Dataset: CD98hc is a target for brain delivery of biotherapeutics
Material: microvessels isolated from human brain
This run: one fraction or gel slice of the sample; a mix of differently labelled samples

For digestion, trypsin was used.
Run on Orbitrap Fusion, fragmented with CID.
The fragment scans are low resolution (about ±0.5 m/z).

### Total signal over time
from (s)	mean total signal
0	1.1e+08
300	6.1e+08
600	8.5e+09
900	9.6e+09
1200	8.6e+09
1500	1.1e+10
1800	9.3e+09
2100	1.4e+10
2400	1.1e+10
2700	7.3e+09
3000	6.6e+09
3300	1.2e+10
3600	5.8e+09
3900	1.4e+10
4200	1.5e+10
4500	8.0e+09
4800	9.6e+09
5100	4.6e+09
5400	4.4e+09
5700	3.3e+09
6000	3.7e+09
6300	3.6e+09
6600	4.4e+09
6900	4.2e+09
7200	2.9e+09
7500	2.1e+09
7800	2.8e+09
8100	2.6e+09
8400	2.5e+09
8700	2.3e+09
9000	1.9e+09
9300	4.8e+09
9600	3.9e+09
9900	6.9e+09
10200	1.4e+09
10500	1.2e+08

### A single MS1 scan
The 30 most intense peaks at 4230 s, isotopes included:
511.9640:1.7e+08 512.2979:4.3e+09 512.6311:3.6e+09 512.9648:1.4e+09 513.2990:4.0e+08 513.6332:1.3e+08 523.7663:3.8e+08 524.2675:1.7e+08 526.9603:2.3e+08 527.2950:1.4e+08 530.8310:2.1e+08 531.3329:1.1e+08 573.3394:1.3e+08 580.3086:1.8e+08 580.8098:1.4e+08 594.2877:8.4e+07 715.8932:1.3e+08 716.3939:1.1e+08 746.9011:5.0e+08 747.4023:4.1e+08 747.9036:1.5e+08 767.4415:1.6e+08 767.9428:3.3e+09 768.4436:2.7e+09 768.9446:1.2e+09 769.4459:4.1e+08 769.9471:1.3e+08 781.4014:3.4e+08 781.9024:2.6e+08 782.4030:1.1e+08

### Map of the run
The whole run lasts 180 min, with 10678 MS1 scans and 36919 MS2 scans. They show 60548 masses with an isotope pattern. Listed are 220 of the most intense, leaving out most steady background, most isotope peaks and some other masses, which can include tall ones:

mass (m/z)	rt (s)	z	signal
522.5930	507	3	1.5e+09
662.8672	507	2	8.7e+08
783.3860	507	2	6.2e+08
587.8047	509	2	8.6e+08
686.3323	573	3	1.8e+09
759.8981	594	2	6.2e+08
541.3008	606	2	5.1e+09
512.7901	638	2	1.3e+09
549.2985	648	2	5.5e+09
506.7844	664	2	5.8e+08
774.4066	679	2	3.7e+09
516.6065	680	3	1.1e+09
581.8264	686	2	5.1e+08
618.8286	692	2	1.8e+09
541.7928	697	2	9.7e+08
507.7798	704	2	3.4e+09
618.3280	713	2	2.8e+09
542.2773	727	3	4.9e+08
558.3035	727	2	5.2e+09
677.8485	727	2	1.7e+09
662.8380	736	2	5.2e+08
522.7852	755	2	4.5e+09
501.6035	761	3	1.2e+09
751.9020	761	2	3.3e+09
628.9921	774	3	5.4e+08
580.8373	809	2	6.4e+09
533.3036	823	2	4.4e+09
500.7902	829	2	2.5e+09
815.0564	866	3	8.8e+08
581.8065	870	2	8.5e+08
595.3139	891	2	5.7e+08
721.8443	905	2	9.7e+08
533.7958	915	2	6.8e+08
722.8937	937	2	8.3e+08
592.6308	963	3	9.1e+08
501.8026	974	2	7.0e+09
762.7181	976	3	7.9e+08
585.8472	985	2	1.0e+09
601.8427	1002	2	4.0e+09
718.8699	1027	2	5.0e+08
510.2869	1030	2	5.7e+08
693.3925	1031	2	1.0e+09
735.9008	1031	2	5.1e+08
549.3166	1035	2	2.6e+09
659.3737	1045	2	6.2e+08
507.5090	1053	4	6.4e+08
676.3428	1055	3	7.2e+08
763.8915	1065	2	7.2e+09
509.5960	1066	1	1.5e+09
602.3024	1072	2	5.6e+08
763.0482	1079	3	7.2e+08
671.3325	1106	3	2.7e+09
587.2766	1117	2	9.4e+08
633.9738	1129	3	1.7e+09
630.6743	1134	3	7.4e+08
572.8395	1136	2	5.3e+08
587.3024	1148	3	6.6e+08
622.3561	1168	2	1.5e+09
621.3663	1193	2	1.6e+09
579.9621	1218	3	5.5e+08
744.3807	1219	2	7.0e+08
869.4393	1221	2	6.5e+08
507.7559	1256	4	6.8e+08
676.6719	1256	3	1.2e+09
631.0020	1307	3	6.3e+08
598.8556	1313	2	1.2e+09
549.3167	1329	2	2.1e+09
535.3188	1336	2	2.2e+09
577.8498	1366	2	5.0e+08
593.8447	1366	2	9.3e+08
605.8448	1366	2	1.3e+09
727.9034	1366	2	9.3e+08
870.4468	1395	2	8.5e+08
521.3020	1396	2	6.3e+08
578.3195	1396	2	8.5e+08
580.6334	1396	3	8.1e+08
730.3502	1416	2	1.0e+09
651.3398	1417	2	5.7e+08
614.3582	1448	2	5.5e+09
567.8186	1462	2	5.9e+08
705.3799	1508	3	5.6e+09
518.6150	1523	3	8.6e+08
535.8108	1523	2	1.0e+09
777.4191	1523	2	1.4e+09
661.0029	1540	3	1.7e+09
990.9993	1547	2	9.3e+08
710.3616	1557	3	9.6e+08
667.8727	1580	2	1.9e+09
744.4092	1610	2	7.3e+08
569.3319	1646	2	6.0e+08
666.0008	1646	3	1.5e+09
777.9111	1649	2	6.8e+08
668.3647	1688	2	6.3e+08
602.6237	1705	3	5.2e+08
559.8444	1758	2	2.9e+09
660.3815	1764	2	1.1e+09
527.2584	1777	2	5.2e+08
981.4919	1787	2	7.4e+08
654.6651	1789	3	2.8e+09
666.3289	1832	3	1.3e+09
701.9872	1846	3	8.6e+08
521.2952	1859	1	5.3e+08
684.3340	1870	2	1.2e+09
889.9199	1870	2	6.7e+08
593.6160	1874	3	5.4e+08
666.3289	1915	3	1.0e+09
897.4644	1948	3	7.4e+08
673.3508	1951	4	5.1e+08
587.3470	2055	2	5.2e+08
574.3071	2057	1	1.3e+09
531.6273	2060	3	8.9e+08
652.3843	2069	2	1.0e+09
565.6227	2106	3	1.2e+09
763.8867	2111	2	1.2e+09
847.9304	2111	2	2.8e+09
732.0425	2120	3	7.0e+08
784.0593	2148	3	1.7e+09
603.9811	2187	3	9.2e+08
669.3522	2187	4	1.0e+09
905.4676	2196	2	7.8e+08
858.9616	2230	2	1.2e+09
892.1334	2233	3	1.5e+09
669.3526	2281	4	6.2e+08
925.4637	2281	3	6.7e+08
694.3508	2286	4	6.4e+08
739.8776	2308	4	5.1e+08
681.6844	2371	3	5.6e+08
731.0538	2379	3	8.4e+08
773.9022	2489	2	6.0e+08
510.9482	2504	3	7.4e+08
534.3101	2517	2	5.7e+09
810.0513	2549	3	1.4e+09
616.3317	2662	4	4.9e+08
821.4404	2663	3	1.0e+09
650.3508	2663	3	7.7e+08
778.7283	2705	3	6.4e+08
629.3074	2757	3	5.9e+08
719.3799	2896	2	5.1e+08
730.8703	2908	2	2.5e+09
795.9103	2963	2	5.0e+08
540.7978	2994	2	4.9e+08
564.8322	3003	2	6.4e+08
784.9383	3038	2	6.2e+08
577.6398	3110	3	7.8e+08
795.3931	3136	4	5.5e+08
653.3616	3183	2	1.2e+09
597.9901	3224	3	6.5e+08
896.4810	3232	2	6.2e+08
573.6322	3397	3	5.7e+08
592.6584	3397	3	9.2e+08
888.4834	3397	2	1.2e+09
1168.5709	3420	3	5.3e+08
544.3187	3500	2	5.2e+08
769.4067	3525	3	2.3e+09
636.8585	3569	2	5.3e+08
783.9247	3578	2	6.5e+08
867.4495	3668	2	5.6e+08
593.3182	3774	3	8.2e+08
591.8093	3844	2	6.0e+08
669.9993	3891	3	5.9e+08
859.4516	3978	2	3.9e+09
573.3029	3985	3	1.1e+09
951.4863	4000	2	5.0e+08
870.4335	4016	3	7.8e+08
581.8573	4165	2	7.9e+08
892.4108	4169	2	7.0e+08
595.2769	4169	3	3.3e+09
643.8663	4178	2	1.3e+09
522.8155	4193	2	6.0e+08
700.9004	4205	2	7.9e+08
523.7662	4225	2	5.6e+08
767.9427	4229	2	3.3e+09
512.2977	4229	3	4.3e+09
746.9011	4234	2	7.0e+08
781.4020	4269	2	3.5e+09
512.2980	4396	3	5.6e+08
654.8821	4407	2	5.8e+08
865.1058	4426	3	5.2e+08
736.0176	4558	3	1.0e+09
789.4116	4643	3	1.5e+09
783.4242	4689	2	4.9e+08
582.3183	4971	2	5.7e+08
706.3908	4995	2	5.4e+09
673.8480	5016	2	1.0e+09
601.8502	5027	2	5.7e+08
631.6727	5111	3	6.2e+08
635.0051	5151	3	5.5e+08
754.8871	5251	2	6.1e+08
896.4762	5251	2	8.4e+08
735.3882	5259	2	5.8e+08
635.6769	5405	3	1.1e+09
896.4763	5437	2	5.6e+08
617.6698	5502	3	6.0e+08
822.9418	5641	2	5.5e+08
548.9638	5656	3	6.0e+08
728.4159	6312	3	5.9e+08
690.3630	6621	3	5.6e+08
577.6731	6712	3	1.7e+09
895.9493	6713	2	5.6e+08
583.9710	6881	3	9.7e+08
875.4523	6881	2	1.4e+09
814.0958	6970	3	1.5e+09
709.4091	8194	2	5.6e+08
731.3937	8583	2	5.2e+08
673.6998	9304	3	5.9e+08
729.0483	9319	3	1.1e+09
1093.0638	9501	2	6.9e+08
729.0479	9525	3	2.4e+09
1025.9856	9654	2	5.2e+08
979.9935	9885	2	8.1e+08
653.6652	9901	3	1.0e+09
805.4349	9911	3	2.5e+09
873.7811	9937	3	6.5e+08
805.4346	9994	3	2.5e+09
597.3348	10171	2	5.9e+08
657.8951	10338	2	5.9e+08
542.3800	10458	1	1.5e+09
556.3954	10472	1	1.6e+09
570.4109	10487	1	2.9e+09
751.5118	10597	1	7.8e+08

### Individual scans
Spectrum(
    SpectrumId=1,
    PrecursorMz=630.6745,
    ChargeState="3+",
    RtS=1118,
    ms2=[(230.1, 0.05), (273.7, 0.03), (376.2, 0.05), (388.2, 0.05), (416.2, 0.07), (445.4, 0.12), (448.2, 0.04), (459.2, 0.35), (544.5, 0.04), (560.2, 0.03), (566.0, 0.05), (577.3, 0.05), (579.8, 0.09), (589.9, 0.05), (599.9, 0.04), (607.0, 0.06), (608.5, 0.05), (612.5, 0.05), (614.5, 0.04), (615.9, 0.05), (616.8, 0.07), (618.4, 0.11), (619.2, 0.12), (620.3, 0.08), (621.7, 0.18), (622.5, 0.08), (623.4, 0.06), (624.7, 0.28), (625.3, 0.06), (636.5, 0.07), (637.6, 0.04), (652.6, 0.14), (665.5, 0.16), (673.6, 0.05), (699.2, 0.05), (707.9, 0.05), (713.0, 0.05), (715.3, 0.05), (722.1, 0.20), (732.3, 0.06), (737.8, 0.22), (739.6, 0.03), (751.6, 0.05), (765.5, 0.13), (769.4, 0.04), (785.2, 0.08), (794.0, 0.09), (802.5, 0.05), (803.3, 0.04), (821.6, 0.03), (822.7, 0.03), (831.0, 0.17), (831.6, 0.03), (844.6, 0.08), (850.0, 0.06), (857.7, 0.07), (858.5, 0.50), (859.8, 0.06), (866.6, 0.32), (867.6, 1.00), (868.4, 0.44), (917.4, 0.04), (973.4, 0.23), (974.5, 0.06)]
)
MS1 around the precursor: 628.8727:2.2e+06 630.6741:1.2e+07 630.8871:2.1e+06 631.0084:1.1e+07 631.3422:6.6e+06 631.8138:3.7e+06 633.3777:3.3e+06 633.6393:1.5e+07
What each peak is: {"388.2": "a2", "416.2": "b2", "448.2": "y4", "459.2": "b5²⁺", "560.2": "b4", "579.8": "b8²⁺", "618.4": "y6", "624.7": "precursor-H2O³⁺", "665.5": "b10²⁺", "722.1": "b11²⁺", "732.3": "y7", "737.8": "y13²⁺", "765.5": "b12²⁺", "794.0": "b13²⁺", "802.5": "y14²⁺", "803.3": "y8", "858.5": "b14²⁺", "917.4": "b5", "973.4": "y10", "974.5": "y10 isotope"}
Assignment: (+229.16)-GESGK(+229.16)P(+15.99)GANGLSGER (prob. 75%)

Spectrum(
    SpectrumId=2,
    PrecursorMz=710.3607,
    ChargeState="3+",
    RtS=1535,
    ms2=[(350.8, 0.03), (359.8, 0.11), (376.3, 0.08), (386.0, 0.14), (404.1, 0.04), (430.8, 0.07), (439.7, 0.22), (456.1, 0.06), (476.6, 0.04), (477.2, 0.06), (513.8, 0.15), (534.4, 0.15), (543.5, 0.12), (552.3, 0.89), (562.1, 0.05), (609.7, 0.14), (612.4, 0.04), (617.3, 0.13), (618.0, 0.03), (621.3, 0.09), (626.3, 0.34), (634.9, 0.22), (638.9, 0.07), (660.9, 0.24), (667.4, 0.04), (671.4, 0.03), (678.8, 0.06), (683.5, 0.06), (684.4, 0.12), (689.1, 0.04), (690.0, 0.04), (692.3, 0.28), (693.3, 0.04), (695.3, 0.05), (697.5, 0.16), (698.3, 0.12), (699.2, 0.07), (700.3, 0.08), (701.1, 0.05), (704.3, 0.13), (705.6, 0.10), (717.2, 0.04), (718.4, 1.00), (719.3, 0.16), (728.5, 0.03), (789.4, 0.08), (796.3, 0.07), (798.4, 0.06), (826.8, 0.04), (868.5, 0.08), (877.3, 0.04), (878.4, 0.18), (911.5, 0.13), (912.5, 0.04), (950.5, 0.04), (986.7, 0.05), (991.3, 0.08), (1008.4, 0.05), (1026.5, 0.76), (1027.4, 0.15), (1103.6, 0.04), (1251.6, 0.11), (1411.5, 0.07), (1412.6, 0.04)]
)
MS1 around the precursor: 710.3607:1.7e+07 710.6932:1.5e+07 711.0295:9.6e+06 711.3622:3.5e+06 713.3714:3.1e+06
What each peak is: {"359.8": "y5²⁺", "376.3": "y1", "439.7": "y6²⁺", "477.2": "y2", "513.8": "b7²⁺", "534.4": "y3", "552.3": "y8²⁺", "609.7": "y9²⁺", "617.3": "b9-H2O²⁺", "621.3": "y4", "626.3": "b9²⁺", "667.4": "y10²⁺", "697.5": "b10-H2O²⁺", "700.3": "y5-H2O", "704.3": "precursor-H2O³⁺", "718.4": "y5", "719.3": "y5 isotope", "789.4": "b12-H2O²⁺", "796.3": "b5", "798.4": "b12²⁺", "826.8": "b13²⁺", "868.5": "b14-H2O²⁺", "878.4": "y6", "911.5": "b6", "912.5": "b6 isotope", "1008.4": "b7-H2O", "1026.5": "b7", "1027.4": "b7 isotope", "1103.6": "y8", "1251.6": "b9", "1411.5": "b10", "1412.6": "b10 isotope"}
Assignment: (+229.16)-HSQTIDDPQC(+57.02)PSGTK(+229.16) (prob. 99%)

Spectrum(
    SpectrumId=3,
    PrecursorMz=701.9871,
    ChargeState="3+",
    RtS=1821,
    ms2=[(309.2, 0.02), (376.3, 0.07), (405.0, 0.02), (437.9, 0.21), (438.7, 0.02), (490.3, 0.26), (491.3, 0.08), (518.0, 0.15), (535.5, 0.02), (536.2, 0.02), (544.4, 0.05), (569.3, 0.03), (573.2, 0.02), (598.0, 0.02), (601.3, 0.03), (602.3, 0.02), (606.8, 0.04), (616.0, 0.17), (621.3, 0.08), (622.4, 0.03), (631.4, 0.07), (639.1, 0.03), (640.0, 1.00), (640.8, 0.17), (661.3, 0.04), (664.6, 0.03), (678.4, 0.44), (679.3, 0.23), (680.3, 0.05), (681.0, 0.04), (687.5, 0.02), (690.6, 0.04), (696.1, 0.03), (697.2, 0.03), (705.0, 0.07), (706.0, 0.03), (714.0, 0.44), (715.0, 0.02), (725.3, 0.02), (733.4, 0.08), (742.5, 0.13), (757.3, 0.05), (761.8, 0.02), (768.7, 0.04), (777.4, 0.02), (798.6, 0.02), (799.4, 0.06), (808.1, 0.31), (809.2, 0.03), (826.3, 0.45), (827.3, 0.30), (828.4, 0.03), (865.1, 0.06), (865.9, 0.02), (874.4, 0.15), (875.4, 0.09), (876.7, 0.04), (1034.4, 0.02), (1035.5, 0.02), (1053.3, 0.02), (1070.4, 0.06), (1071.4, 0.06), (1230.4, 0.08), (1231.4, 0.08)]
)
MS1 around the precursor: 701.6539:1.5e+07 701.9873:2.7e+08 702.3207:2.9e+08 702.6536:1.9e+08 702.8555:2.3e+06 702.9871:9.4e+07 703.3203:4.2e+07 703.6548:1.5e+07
What each peak is: {"376.3": "y1", "437.9": "y6²⁺", "490.3": "y2", "491.3": "y2 isotope", "518.0": "y7²⁺", "569.3": "b5", "616.0": "b10²⁺", "621.3": "y3", "622.4": "y3 isotope", "640.0": "y9²⁺", "661.3": "y4-NH3", "678.4": "y4", "679.3": "y4 isotope", "697.2": "b6", "714.0": "b12²⁺", "733.4": "b13-H2O²⁺", "742.5": "b13²⁺", "777.4": "y5", "808.1": "b14²⁺", "826.3": "b7", "827.3": "b7 isotope", "874.4": "y6", "875.4": "y6 isotope", "1034.4": "y7", "1070.4": "b9", "1230.4": "b10"}
Assignment: HSQTDQEPM(+15.99)C(+57.02)PVGMNK(+229.16) (prob. 60%); alternatively HSQTDQEP(+15.99)MC(+57.02)PVGMNK(+229.16) (prob. 40%)

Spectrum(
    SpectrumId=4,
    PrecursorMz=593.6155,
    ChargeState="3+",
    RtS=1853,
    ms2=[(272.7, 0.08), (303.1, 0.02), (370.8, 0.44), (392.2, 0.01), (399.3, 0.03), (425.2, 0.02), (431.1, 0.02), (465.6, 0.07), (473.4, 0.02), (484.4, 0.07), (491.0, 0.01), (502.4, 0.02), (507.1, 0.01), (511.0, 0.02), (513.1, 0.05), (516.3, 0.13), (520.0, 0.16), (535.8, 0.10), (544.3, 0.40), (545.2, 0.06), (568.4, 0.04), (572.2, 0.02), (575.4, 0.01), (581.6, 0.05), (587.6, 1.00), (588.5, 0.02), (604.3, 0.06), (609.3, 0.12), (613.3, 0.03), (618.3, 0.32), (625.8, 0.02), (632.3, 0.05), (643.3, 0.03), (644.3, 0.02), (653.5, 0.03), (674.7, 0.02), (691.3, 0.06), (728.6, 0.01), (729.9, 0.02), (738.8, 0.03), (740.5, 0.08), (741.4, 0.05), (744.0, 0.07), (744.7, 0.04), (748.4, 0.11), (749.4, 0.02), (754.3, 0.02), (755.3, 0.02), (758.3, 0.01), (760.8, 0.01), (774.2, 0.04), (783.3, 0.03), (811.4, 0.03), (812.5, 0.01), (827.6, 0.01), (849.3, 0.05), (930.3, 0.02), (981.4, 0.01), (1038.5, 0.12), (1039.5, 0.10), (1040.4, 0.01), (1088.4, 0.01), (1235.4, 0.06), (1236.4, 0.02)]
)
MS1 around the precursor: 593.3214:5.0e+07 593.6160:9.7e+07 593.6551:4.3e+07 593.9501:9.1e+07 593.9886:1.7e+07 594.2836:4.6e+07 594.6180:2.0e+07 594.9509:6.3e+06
What each peak is: {"272.7": "y6²⁺", "465.6": "b8²⁺", "516.3": "b4 or b9²⁺", "535.8": "b10-H2O²⁺", "544.3": "y6", "545.2": "y6 isotope", "587.6": "precursor-H2O³⁺", "609.3": "b11-H2O²⁺", "613.3": "b5", "618.3": "b11²⁺", "632.3": "y13²⁺", "674.7": "b12²⁺", "691.3": "y7", "748.4": "y8", "749.4": "y8 isotope", "783.3": "b7", "849.3": "y9", "1235.4": "b11", "1236.4": "b11 isotope"}
Assignment: (+229.16)-GDGGPP(+15.99)GM(+15.99)TGFP(+15.99)GAAGR (prob. 70%)

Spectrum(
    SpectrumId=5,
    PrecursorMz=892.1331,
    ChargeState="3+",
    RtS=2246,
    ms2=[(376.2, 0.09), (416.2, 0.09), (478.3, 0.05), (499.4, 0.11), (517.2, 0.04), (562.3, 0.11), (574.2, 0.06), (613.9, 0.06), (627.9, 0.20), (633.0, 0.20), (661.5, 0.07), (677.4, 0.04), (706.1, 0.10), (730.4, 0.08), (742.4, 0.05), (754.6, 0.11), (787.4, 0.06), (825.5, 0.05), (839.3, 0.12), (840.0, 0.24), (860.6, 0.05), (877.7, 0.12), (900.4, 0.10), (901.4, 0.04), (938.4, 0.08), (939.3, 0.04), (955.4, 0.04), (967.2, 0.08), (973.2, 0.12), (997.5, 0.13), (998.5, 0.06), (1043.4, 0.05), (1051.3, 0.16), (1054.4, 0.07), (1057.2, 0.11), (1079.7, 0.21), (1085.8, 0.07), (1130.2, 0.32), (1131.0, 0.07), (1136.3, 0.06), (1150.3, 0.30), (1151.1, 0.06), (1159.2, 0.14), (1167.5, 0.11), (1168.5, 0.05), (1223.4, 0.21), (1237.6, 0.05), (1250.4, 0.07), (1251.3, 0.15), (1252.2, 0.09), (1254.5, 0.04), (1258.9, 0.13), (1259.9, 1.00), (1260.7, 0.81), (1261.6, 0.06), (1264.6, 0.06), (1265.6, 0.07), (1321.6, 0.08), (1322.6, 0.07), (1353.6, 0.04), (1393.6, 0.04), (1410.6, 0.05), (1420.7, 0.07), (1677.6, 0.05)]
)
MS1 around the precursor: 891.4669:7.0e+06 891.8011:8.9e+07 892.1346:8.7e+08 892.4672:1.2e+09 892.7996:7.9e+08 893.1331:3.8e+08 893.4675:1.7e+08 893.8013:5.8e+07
What each peak is: {"376.2": "y1", "416.2": "b2", "478.3": "b8²⁺", "499.4": "y8²⁺", "517.2": "b3", "562.3": "y3", "574.2": "b4", "627.9": "b11²⁺", "633.0": "y11²⁺", "661.5": "y12²⁺", "677.4": "b12²⁺", "706.1": "b13²⁺", "730.4": "y5", "742.4": "b6", "754.6": "b14²⁺", "787.4": "y6", "839.3": "b16²⁺", "860.6": "y16²⁺", "900.4": "y7", "901.4": "y7 isotope", "955.4": "b8", "967.2": "y18²⁺", "973.2": "b19²⁺", "997.5": "y8", "998.5": "y8 isotope", "1051.3": "y20²⁺", "1054.4": "y9", "1057.2": "b21²⁺", "1079.7": "y21²⁺", "1130.2": "y22²⁺", "1150.3": "b23²⁺", "1167.5": "y10", "1168.5": "y10 isotope", "1237.6": "b11-NH3", "1254.5": "b11", "1264.6": "y11", "1321.6": "y12", "1322.6": "y12 isotope", "1353.6": "b12", "1393.6": "b13-NH3", "1410.6": "b13", "1420.7": "y13", "1677.6": "b16"}
Assignment: (+229.16)-GETGPAGRP(+15.99)GEVGPP(+15.99)GPP(+15.99)GPAGEK(+229.16) (prob. 70%)

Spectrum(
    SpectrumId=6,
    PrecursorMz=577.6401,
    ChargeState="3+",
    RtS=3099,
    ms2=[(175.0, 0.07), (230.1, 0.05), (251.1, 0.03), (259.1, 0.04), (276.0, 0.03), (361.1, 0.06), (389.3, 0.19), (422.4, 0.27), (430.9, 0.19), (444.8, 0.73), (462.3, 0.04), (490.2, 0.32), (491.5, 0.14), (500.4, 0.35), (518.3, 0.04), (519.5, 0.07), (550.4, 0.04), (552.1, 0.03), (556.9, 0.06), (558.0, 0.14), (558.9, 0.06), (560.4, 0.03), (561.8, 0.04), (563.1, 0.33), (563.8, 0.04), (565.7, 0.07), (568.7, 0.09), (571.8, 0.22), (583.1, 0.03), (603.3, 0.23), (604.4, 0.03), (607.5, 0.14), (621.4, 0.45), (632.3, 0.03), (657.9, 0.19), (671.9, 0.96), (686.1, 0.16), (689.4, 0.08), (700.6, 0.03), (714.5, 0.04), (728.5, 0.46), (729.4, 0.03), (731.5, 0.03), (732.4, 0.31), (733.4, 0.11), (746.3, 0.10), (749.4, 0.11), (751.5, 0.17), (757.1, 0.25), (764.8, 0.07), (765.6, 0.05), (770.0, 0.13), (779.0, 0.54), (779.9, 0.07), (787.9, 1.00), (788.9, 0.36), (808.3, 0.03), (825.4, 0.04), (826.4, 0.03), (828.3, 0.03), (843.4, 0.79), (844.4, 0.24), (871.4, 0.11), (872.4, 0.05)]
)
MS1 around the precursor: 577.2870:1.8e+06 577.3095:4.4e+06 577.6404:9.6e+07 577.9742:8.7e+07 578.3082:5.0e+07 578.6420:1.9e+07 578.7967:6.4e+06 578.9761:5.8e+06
What each peak is: {"175.0": "y1", "259.1": "y2-NH3", "361.1": "b1", "389.3": "y3", "422.4": "y8²⁺", "444.8": "b5²⁺", "462.3": "a2", "490.2": "b2", "500.4": "y9²⁺", "518.3": "y4", "550.4": "b8²⁺", "571.8": "precursor-H2O³⁺", "603.3": "b3", "604.4": "b3 isotope", "607.5": "b9²⁺", "621.4": "y11²⁺", "632.3": "y5", "671.9": "b10²⁺", "686.1": "y12²⁺", "689.4": "y6", "714.5": "b4-H2O", "728.5": "b11²⁺", "732.4": "b4", "733.4": "b4 isotope", "746.3": "y7", "770.0": "b12-H2O²⁺", "779.0": "b12²⁺", "825.4": "y8-H2O", "843.4": "y8", "844.4": "y8 isotope", "871.4": "b5-NH3", "872.4": "b5-NH3 isotope"}
Assignment: (+229.16)-MELERPGGNEITR (prob. 99%)

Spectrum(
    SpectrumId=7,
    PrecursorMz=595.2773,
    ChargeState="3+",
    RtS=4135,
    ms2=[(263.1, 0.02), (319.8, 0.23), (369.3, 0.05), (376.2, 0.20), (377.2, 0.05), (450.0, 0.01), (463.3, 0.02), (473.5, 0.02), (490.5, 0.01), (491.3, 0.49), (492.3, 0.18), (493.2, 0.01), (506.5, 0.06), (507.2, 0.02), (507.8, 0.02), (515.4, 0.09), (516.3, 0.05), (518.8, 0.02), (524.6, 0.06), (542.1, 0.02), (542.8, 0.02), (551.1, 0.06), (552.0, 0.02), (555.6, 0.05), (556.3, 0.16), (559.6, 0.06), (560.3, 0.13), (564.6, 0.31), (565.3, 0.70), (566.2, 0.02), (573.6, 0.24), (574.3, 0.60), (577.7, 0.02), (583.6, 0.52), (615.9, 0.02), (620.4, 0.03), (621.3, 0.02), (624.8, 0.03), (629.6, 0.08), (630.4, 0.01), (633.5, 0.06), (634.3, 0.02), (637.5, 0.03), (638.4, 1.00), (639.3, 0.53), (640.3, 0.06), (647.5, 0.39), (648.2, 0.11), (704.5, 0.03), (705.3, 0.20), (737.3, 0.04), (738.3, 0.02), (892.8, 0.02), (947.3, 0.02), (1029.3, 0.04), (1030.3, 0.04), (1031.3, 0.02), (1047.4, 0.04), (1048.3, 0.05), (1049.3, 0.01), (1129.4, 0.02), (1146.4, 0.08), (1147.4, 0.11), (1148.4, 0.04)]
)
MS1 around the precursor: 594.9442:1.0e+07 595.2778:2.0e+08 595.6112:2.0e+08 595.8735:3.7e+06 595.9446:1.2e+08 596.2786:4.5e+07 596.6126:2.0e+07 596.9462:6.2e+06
What each peak is: {"319.8": "y3²⁺", "369.3": "y4²⁺", "376.2": "y1", "377.2": "y1 isotope", "491.3": "y2", "492.3": "y2 isotope", "515.4": "b9-H2O²⁺", "564.6": "b10-H2O²⁺", "573.6": "b10²⁺", "615.9": "y8-H2O²⁺", "620.4": "y3-H2O", "624.8": "y8²⁺", "638.4": "y3", "639.3": "y3 isotope", "647.5": "b11²⁺", "737.3": "y4", "738.3": "y4 isotope", "1029.3": "b9-H2O", "1047.4": "b9", "1146.4": "b10"}
Assignment: DDPHAC(+57.02)YSTVFDK(+229.16) (prob. 99%)

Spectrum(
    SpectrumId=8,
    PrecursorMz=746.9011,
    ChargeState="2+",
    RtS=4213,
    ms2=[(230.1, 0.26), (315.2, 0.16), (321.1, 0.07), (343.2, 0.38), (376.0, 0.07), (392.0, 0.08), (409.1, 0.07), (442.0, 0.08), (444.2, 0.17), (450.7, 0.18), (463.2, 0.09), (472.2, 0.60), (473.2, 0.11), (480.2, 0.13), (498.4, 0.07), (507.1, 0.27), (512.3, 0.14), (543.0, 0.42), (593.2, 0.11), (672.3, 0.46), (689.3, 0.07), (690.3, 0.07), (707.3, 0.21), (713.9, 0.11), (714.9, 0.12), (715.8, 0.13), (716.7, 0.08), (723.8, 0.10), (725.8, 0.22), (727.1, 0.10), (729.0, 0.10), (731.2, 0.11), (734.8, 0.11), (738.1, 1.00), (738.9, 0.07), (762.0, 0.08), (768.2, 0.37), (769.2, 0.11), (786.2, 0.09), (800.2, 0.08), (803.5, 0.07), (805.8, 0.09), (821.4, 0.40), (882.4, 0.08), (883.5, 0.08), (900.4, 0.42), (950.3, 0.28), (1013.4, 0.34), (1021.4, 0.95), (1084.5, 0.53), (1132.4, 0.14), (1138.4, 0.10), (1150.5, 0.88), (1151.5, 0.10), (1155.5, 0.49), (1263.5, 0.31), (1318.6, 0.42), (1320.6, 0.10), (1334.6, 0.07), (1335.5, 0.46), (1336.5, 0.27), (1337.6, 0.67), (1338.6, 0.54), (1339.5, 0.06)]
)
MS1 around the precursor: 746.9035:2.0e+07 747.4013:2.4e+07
What each peak is: {"315.2": "a1", "321.1": "y2-NH3", "343.2": "b1", "392.0": "y3-NH3", "409.1": "y3", "444.2": "a2", "463.2": "y4-NH3", "472.2": "b2", "473.2": "b2 isotope", "480.2": "y4", "593.2": "y5", "672.3": "b4", "689.3": "y6-H2O", "690.3": "y6-NH3", "707.3": "y6", "738.1": "precursor-H2O²⁺", "786.2": "b5", "803.5": "y7-H2O", "821.4": "y7", "882.4": "b6-H2O", "900.4": "b6", "950.3": "y8", "1013.4": "b7", "1021.4": "y9", "1084.5": "b8", "1132.4": "y10-H2O", "1150.5": "y10", "1151.5": "y10 isotope", "1155.5": "b9", "1318.6": "b10"}
Assignment: (+229.16)-LEAENNLAAYR (prob. 99%)

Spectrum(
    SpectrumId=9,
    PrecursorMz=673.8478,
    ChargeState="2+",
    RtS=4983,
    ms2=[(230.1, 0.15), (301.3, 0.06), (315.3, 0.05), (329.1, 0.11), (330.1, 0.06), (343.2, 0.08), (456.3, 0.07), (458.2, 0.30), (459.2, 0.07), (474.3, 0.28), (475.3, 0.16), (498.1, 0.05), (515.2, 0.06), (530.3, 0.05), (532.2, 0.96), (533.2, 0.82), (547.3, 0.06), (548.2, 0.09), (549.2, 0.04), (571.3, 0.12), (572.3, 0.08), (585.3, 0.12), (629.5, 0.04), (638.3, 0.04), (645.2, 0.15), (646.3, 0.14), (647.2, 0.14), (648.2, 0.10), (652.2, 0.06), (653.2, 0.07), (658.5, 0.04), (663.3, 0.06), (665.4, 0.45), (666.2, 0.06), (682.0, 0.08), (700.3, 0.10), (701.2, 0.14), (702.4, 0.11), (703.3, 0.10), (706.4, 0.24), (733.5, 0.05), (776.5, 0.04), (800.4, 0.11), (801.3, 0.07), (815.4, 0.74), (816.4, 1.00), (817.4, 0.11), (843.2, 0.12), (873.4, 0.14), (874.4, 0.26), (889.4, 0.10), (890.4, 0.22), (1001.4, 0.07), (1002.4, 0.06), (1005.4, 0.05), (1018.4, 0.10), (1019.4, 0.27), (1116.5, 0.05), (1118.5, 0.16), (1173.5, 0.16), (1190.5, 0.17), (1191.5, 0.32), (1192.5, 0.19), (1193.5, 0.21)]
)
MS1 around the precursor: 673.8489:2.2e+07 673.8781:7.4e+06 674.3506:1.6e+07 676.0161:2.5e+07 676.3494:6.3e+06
What each peak is: {"301.3": "a1", "329.1": "b1", "458.2": "b2", "459.2": "b2 isotope", "515.2": "y4-NH3", "532.2": "y4", "571.3": "b3", "647.2": "y5", "700.3": "b4", "776.5": "y6", "815.4": "b5", "889.4": "y7", "1018.4": "y8"}
Assignment: (+229.16)-VELEDWNGR (prob. 99%)

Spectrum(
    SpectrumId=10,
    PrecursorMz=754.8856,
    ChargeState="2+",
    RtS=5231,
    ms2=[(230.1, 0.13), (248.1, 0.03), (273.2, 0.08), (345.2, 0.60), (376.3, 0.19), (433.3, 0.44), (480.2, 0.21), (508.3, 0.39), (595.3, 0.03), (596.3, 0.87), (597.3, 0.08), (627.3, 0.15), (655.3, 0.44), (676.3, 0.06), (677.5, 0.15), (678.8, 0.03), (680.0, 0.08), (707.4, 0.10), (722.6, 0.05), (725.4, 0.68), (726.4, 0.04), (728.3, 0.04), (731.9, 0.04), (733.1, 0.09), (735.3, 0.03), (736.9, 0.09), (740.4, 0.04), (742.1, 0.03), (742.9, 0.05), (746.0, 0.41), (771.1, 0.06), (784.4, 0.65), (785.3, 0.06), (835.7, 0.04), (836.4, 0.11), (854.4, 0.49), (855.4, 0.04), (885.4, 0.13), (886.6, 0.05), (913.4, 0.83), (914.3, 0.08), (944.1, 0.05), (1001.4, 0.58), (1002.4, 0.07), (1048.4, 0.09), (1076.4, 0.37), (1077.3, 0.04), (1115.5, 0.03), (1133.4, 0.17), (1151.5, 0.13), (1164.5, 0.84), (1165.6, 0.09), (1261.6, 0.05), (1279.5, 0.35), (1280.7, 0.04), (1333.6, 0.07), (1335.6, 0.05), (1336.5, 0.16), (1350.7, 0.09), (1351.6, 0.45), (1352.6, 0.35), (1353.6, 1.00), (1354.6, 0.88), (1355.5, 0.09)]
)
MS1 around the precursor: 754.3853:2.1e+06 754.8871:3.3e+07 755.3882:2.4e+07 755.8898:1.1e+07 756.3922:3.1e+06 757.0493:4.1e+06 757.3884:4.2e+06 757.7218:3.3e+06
What each peak is: {"345.2": "b1", "376.3": "y1", "433.3": "y2", "480.2": "a2", "508.3": "b2", "596.3": "y3", "597.3": "y3 isotope", "627.3": "a3", "655.3": "b3", "707.4": "y4-H2O", "725.4": "y4", "726.4": "y4 isotope", "746.0": "precursor-H2O²⁺", "784.4": "b4", "785.3": "b4 isotope", "836.4": "y5-H2O", "854.4": "y5", "855.4": "y5 isotope", "885.4": "a5", "913.4": "b5", "914.3": "b5 isotope", "1001.4": "y6", "1002.4": "y6 isotope", "1048.4": "a6", "1076.4": "b6", "1077.3": "b6 isotope", "1115.5": "b7-H2O", "1133.4": "b7", "1164.5": "y7", "1165.6": "y7 isotope"}
Assignment: (+229.16)-DYFEEYGK(+229.16) (prob. 99%)

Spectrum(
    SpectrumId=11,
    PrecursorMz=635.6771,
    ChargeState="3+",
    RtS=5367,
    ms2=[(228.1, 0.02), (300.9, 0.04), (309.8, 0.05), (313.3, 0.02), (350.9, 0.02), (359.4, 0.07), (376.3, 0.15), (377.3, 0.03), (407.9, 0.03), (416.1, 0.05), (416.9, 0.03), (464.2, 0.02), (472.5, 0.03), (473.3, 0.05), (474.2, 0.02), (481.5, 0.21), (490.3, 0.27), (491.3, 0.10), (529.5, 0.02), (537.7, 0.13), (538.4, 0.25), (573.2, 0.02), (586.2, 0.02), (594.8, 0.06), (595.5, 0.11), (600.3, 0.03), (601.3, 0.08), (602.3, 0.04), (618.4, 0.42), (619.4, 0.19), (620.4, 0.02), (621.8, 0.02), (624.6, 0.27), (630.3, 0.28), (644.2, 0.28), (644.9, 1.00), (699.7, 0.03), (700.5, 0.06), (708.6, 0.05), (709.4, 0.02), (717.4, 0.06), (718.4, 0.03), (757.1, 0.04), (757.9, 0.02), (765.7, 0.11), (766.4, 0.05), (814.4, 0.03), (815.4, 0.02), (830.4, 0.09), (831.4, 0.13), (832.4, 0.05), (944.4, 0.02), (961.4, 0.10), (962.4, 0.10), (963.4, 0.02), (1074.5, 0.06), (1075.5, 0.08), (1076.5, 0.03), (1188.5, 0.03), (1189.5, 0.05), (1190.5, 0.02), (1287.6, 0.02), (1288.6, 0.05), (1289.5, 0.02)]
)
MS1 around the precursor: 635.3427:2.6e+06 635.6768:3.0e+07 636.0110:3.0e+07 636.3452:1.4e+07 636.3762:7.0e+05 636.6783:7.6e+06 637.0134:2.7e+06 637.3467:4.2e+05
What each peak is: {"309.8": "y3²⁺", "376.3": "y1", "377.3": "y1 isotope", "481.5": "b6²⁺", "490.3": "y2", "491.3": "y2 isotope", "537.7": "b7²⁺", "538.4": "y7²⁺", "594.8": "b8²⁺", "600.3": "y3-H2O", "601.3": "y3-NH3", "618.4": "y3", "619.4": "y3 isotope", "644.2": "b9²⁺", "717.4": "y4", "718.4": "y4 isotope", "765.7": "b11²⁺", "814.4": "y5-NH3", "830.4": "b5", "831.4": "y5", "832.4": "y5 isotope", "961.4": "b6", "1074.5": "b7", "1075.5": "y7", "1076.5": "y7 isotope", "1188.5": "b8", "1287.6": "b9"}
Assignment: (+229.16)-EVDEQMLNVQNK(+229.16) (prob. 99%)

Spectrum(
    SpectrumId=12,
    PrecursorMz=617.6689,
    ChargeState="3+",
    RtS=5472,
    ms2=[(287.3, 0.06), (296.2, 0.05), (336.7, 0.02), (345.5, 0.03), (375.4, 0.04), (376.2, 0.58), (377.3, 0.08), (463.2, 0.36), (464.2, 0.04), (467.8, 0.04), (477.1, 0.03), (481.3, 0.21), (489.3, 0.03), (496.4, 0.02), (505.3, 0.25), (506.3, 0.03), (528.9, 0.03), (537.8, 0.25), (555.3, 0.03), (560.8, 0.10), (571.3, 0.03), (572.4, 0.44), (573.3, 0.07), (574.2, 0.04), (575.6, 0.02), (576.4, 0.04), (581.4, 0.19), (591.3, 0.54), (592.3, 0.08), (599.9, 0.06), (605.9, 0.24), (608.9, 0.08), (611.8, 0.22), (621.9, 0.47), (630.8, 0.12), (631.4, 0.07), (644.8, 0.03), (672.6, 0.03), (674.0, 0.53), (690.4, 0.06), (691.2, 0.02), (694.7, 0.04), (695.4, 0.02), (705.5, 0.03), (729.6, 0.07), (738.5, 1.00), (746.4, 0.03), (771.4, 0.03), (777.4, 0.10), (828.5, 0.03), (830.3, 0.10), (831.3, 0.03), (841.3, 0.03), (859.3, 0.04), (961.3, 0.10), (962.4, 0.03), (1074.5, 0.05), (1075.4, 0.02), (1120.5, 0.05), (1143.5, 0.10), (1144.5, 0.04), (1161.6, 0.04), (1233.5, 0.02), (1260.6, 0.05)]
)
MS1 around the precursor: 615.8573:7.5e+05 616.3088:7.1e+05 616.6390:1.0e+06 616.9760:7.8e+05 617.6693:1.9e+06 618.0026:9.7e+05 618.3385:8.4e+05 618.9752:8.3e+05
What each peak is: {"296.2": "y3²⁺", "376.2": "y1", "377.3": "y1 isotope", "463.2": "y2", "464.2": "y2 isotope", "481.3": "b6²⁺", "537.8": "b7²⁺", "555.3": "b3-H2O", "572.4": "b8-H2O²⁺", "581.4": "b8²⁺", "591.3": "y3", "592.3": "y3 isotope", "611.8": "precursor-H2O³⁺", "621.9": "b9-H2O²⁺", "630.8": "b9²⁺ or y9-H2O²⁺", "690.4": "y4", "691.2": "y4 isotope", "738.5": "b11²⁺", "777.4": "y5", "830.3": "b5", "831.3": "b5 isotope", "961.3": "b6", "962.4": "b6 isotope", "1074.5": "b7", "1075.4": "b7 isotope", "1143.5": "b8-H2O", "1161.6": "b8", "1260.6": "b9"}
Assignment: (+229.16)-EVDEQMLSVQSK(+229.16) (prob. 99%)

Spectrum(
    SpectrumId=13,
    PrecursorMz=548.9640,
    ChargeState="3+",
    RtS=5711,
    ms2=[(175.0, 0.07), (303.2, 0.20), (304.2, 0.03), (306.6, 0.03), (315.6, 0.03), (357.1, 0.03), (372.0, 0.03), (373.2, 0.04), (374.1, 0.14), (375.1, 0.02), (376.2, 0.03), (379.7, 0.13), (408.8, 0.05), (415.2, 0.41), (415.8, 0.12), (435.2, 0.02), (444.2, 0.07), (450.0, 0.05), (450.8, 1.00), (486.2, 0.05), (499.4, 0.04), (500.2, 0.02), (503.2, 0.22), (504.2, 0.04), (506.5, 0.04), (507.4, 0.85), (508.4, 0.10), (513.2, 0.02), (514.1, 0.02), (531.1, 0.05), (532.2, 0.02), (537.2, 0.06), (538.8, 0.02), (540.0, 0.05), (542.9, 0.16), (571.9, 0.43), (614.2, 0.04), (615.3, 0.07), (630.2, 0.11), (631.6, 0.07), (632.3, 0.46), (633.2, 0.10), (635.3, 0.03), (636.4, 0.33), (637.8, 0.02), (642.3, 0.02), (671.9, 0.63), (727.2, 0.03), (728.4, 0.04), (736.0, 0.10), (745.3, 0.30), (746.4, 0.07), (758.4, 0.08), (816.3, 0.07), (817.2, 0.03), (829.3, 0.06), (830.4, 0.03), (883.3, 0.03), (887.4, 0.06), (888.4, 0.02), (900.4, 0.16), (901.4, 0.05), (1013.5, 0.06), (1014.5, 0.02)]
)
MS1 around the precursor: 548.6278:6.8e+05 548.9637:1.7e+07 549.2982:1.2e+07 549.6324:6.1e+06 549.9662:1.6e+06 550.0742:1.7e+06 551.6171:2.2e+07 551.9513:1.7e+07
What each peak is: {"175.0": "y1", "303.2": "y2", "357.1": "y3-NH3", "373.2": "y6²⁺", "374.1": "y3", "375.1": "y3 isotope", "379.7": "b5²⁺", "408.8": "y7²⁺", "415.2": "b6²⁺", "444.2": "y8²⁺", "450.8": "b7²⁺", "486.2": "y4-NH3", "503.2": "y4", "504.2": "y4 isotope", "507.4": "b8²⁺", "531.1": "b3", "532.2": "b3 isotope", "542.9": "precursor-H2O³⁺", "571.9": "b9²⁺", "614.2": "y5-H2O", "630.2": "b4", "632.3": "y5", "633.2": "y5 isotope", "636.4": "b10²⁺", "671.9": "b11²⁺", "736.0": "b12²⁺", "745.3": "y6", "746.4": "y6 isotope", "758.4": "b5", "816.3": "y7", "817.2": "y7 isotope", "829.3": "b6", "830.4": "b6 isotope", "887.4": "y8", "888.4": "y8 isotope", "900.4": "b7", "901.4": "b7 isotope", "1013.5": "b8", "1014.5": "b8 isotope"}
Assignment: (+229.16)-AETVQAALEEAQR (prob. 99%)

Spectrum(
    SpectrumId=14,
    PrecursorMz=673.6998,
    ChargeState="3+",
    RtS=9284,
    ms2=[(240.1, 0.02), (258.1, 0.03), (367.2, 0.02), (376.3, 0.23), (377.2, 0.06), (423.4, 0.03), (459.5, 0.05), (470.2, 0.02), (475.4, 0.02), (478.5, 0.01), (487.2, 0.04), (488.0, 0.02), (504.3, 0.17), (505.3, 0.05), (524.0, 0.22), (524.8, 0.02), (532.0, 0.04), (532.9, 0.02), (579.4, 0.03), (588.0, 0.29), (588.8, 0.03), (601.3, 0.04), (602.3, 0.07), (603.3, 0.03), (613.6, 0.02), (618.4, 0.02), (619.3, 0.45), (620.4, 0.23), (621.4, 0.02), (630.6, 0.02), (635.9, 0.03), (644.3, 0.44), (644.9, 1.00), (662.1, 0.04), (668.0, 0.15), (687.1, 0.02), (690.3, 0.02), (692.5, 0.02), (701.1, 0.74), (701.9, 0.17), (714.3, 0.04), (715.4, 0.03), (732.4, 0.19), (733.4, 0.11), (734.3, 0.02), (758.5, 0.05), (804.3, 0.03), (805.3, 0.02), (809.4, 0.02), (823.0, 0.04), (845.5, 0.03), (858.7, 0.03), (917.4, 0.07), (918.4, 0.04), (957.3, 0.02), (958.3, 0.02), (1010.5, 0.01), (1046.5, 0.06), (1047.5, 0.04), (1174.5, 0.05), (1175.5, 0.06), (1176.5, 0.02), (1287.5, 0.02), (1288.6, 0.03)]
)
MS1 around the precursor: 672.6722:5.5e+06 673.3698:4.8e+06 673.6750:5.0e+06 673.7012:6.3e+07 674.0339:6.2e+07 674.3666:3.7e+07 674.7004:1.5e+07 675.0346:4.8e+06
What each peak is: {"376.3": "y1", "377.2": "y1 isotope", "423.4": "y5²⁺", "504.3": "y2", "505.3": "y2 isotope", "524.0": "b7²⁺", "588.0": "b8²⁺", "601.3": "y3-H2O", "602.3": "y3-NH3", "603.3": "y3-NH3 isotope", "619.3": "y3", "620.4": "y3 isotope", "644.3": "b9²⁺", "668.0": "precursor-H2O³⁺", "690.3": "b4", "701.1": "b10²⁺", "714.3": "y4-H2O", "732.4": "y4", "733.4": "y4 isotope", "758.5": "b11²⁺", "804.3": "b5", "845.5": "y5", "917.4": "b6", "918.4": "b6 isotope", "1046.5": "b7", "1047.5": "b7 isotope", "1174.5": "b8"}
Assignment: (+229.16)-MEAENLEQLIDQK(+229.16) (prob. 99%)

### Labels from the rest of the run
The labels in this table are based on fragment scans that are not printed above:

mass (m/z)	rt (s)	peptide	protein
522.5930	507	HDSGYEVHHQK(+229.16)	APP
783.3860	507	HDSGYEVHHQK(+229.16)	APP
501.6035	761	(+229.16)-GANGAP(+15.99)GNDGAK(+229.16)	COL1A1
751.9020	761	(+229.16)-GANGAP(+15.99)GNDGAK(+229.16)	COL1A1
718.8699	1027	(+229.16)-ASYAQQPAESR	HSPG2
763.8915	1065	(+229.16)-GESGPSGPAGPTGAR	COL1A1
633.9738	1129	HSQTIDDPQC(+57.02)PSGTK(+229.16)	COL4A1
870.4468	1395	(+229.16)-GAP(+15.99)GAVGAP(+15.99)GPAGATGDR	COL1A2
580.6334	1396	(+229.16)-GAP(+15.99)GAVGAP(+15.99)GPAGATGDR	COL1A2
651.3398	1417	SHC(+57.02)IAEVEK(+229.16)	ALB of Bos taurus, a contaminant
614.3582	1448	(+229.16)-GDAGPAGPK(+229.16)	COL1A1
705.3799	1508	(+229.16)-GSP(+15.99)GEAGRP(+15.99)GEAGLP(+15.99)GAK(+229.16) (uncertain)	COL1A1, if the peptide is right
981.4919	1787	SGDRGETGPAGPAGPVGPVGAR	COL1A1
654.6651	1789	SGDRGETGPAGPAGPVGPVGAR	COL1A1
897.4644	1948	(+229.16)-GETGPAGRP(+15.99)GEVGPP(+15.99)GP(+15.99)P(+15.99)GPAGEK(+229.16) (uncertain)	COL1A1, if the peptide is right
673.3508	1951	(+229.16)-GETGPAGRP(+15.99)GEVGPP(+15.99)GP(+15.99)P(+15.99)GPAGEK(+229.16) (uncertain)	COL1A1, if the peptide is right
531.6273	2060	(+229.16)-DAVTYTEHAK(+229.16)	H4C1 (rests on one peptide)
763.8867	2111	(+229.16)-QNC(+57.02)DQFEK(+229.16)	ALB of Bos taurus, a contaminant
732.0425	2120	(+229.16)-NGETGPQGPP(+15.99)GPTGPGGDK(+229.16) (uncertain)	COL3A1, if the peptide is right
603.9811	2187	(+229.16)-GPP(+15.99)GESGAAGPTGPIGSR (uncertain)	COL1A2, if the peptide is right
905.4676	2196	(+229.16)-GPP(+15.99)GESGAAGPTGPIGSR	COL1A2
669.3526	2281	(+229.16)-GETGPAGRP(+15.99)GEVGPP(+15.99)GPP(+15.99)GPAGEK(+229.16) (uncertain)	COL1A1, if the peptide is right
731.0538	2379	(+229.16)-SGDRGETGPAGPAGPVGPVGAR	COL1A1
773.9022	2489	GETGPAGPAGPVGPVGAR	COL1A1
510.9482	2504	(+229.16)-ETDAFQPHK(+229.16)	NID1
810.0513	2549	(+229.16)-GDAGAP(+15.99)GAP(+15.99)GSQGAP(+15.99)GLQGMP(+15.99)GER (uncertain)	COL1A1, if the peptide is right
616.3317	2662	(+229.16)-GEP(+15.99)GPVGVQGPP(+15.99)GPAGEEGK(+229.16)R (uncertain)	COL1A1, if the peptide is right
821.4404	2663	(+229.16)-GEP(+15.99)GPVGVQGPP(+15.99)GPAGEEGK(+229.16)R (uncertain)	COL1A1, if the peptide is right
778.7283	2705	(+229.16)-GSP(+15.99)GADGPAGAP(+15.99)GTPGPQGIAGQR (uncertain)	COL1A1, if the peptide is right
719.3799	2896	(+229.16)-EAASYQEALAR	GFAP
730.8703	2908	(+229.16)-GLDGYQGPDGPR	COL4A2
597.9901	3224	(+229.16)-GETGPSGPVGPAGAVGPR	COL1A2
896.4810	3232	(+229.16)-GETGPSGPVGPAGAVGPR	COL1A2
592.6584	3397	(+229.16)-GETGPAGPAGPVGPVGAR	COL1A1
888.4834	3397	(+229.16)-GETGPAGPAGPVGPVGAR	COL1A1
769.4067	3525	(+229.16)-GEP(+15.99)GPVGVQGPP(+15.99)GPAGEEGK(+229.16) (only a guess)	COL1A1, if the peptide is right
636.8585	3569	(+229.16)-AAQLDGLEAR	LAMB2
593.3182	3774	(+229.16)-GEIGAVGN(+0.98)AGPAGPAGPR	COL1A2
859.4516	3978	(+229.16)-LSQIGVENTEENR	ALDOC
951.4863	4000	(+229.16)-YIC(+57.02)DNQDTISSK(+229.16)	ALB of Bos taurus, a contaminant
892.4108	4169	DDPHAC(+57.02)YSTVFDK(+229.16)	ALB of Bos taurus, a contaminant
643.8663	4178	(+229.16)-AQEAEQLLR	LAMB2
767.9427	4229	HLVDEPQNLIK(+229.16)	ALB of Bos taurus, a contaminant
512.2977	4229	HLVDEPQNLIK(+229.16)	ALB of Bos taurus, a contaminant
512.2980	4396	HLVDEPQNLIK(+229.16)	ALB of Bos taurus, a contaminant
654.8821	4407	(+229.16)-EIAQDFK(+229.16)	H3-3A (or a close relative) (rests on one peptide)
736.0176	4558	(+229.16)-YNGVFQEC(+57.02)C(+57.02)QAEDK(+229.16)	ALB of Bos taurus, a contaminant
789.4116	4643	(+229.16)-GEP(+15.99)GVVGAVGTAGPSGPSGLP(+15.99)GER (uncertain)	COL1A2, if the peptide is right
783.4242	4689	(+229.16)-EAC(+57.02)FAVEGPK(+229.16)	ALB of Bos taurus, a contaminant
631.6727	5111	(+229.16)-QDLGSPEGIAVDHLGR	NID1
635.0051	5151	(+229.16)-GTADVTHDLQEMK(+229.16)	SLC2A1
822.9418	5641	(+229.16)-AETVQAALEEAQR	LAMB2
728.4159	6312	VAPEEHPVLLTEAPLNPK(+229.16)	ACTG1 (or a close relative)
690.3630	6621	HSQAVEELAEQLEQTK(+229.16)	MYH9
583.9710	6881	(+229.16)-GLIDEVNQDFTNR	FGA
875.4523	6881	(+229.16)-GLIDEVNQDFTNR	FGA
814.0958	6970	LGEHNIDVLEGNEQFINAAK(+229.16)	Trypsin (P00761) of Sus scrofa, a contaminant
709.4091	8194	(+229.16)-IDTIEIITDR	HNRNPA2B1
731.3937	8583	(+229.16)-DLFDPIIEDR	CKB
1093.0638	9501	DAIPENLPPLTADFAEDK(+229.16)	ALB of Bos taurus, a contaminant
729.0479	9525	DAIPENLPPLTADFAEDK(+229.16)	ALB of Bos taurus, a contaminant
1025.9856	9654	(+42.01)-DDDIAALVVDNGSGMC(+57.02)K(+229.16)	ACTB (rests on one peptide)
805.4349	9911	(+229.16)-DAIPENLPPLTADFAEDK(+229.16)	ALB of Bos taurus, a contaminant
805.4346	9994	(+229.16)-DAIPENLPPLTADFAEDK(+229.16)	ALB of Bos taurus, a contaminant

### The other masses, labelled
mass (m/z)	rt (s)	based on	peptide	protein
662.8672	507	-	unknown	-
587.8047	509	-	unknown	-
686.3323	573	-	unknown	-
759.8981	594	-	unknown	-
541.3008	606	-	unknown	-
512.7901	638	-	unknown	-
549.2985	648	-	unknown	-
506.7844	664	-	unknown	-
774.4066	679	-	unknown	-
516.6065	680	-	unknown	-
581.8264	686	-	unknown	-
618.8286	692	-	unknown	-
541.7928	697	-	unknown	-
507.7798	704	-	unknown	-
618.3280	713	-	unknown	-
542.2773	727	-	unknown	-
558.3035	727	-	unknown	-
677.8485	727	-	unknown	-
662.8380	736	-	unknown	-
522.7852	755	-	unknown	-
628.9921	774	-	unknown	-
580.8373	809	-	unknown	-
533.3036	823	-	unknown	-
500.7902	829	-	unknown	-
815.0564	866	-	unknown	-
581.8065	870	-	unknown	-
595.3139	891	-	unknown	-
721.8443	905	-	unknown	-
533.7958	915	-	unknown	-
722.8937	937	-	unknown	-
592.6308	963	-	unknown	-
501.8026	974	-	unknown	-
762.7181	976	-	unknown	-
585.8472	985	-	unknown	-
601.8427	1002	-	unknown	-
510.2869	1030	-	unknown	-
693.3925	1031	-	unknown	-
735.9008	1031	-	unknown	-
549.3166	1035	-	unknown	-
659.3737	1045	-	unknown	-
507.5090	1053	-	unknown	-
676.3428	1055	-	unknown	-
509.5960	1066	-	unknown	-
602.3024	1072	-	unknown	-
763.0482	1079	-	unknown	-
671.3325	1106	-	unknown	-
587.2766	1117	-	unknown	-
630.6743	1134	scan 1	(+229.16)-GESGK(+229.16)P(+15.99)GANGLSGER (uncertain)	COL3A1, if the peptide is right
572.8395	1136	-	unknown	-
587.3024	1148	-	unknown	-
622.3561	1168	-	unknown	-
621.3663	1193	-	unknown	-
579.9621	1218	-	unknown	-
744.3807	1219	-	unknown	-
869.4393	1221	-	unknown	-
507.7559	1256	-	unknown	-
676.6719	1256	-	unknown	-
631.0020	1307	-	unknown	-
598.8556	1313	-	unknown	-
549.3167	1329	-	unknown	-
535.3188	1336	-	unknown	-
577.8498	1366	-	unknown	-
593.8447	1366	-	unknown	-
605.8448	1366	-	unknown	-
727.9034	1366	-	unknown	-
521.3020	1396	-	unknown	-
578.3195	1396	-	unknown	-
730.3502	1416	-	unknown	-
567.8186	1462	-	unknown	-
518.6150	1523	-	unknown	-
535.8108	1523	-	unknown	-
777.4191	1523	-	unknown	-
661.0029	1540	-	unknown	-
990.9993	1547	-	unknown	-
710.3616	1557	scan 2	(+229.16)-HSQTIDDPQC(+57.02)PSGTK(+229.16)	COL4A1
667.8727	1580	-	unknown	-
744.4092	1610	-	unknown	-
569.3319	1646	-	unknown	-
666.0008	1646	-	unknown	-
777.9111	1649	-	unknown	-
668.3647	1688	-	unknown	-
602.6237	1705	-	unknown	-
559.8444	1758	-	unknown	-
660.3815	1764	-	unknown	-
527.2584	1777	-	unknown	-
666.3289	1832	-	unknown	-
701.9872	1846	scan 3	HSQTDQEPM(+15.99)C(+57.02)PVGMNK(+229.16) (site uncertain)	COL4A2
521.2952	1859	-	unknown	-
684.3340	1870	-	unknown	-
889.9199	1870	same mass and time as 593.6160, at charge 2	(+229.16)-GDGGPP(+15.99)GM(+15.99)TGFP(+15.99)GAAGR (uncertain)	COL1A2, if the peptide is right
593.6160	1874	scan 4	(+229.16)-GDGGPP(+15.99)GM(+15.99)TGFP(+15.99)GAAGR (uncertain)	COL1A2, if the peptide is right
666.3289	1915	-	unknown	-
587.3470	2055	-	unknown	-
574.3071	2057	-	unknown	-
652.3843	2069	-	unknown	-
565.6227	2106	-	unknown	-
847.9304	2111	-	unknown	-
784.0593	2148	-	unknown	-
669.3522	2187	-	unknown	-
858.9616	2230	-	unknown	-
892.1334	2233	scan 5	(+229.16)-GETGPAGRP(+15.99)GEVGPP(+15.99)GPP(+15.99)GPAGEK(+229.16) (uncertain)	COL1A1, if the peptide is right
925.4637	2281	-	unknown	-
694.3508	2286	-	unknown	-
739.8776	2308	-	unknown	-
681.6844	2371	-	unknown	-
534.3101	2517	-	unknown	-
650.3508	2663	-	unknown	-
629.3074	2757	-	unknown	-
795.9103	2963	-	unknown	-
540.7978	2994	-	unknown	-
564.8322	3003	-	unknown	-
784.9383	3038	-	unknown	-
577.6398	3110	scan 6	(+229.16)-MELERPGGNEITR	FGA
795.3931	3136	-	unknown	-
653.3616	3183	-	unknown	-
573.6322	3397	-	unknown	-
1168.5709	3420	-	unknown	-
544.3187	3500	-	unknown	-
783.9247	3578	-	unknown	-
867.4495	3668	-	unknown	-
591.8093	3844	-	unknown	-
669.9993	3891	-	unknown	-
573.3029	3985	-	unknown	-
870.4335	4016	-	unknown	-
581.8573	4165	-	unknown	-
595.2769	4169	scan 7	DDPHAC(+57.02)YSTVFDK(+229.16)	ALB of Bos taurus, a contaminant
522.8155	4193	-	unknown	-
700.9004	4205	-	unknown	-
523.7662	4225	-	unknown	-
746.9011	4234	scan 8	(+229.16)-LEAENNLAAYR	GFAP
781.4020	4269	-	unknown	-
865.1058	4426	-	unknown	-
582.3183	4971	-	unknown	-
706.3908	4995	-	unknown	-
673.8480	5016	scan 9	(+229.16)-VELEDWNGR	FGG
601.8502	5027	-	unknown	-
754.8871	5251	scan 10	(+229.16)-DYFEEYGK(+229.16)	HNRNPA2B1
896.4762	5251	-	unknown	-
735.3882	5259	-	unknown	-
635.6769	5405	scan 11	(+229.16)-EVDEQMLNVQNK(+229.16)	TUBB (or a close relative)
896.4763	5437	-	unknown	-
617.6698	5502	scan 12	(+229.16)-EVDEQMLSVQSK(+229.16)	TUBB4A
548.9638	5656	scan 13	(+229.16)-AETVQAALEEAQR	LAMB2
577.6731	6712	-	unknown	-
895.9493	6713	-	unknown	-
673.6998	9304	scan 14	(+229.16)-MEAENLEQLIDQK(+229.16)	LAMC1
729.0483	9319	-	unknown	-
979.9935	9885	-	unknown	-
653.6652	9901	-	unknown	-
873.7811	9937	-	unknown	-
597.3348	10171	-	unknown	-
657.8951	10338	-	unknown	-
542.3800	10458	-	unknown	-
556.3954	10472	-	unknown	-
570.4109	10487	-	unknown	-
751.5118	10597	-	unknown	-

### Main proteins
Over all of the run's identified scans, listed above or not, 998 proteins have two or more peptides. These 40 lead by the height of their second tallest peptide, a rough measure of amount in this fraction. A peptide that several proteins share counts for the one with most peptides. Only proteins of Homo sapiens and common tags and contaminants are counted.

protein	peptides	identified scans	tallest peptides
Collagen alpha-1(I) chain (COL1A1, P02452)	28	103	7.2e+09 5.6e+09 5.5e+09
Albumin (ALB, P02769, Bos taurus), a common contaminant	44	160	4.3e+09 3.3e+09 2.5e+09
Collagen alpha-2(I) chain (COL1A2, P08123)	22	50	2.0e+09 1.5e+09 9.2e+08
Tubulin beta chain (TUBB, P07437)	20	73	1.1e+09 9.6e+08 2.0e+08
Collagen alpha-2(IV) chain (COL4A2, P08572)	20	61	2.5e+09 8.6e+08 4.3e+08
Fibrinogen alpha chain (FGA, P02671)	20	63	1.4e+09 7.8e+08 1.8e+08
Collagen alpha-1(III) chain (COL3A1, P02461)	17	43	7.4e+08 7.0e+08 4.1e+08
Nidogen-1 (NID1, P14543)	23	54	7.4e+08 6.2e+08 1.7e+08
Laminin subunit beta-2 (LAMB2, P55268)	46	90	1.3e+09 6.0e+08 5.3e+08
Actin, cytoplasmic 2 (ACTG1, P63261)	18	41	1.9e+09 5.9e+08 4.9e+08
Heterogeneous nuclear ribonucleoproteins A2/B1 (HNRNPA2B1, P22626)	6	10	6.1e+08 5.6e+08 3.8e+07
Glial fibrillary acidic protein (GFAP, P14136)	22	33	7.0e+08 5.1e+08 2.8e+08
Myosin-9 (MYH9, P35579)	60	159	5.6e+08 4.7e+08 4.3e+08
Collagen alpha-1(IV) chain (COL4A1, P02462)	4	10	1.7e+09 3.7e+08 1.9e+07
Tubulin alpha-1A chain (TUBA1A, Q71U36) (or a close relative)	12	76	4.1e+08 3.5e+08 2.6e+08
Heat shock protein HSP 90-beta (HSP90AB1, P08238)	12	23	4.5e+08 3.5e+08 1.3e+08
2',3'-cyclic-nucleotide 3'-phosphodiesterase (CNP, P09543)	10	19	3.5e+08 3.4e+08 2.0e+08
Fibrillin-1 (FBN1, P35555)	52	102	4.4e+08 3.3e+08 2.9e+08
Collagen alpha-3(VI) chain (COL6A3, P12111)	31	70	3.8e+08 3.3e+08 2.7e+08
Fibronectin (FN1, P02751)	27	44	4.4e+08 3.3e+08 1.8e+08
Creatine kinase B-type (CKB, P12277)	17	38	5.2e+08 3.1e+08 4.4e+07
Basement membrane-specific heparan sulfate proteoglycan core protein (HSPG2, P98160)	76	164	5.0e+08 2.9e+08 2.6e+08
Laminin subunit gamma-1 (LAMC1, P11047)	46	116	5.9e+08 2.6e+08 2.2e+08
Keratin, type II cytoskeletal 1 (KRT1, P04264), a common contaminant	21	34	2.5e+08 2.5e+08 1.3e+08
Vimentin (VIM, P08670)	18	59	3.3e+08 2.4e+08 1.7e+08
Fibrinogen gamma chain (FGG, P02679)	17	29	1.0e+09 2.3e+08 1.6e+08
Laminin subunit alpha-5 (LAMA5, O15230)	48	95	3.6e+08 2.2e+08 1.7e+08
Tubulointerstitial nephritis antigen-like (TINAGL1, Q9GZM7)	8	40	2.4e+08 2.2e+08 1.4e+08
Tubulin beta-4A chain (TUBB4A, P04350)	6	31	6.0e+08 2.2e+08 5.4e+07
Neurofilament medium polypeptide (NEFM, P07197)	19	35	3.9e+08 2.1e+08 1.1e+08
Peptidyl-prolyl cis-trans isomerase A (PPIA, P62937)	3	5	2.1e+08 2.0e+08 1.7e+08
Spectrin alpha chain, non-erythrocytic 1 (SPTAN1, Q13813)	58	99	2.5e+08 1.8e+08 1.2e+08
Calreticulin (CALR, P27797)	8	14	2.1e+08 1.8e+08 1.3e+08
Clathrin heavy chain 1 (CLTC, Q00610)	13	19	2.6e+08 1.7e+08 6.2e+07
Synapsin-1 (SYN1, P17600)	11	35	3.1e+08 1.6e+08 5.2e+07
Trypsin (P00761, Sus scrofa), a common contaminant	3	24	1.5e+09 1.6e+08 4.9e+07
Filamin-A (FLNA, P21333)	33	57	1.8e+08 1.5e+08 8.0e+07
Fibrinogen beta chain (FGB, P02675)	21	51	2.5e+08 1.5e+08 9.5e+07
Solute carrier family 2, facilitated glucose transporter member 1 (SLC2A1, P11166)	5	15	5.5e+08 1.5e+08 3.3e+07
Amyloid-beta precursor protein (APP, P05067)	3	4	6.2e+08 1.5e+08 9.0e+06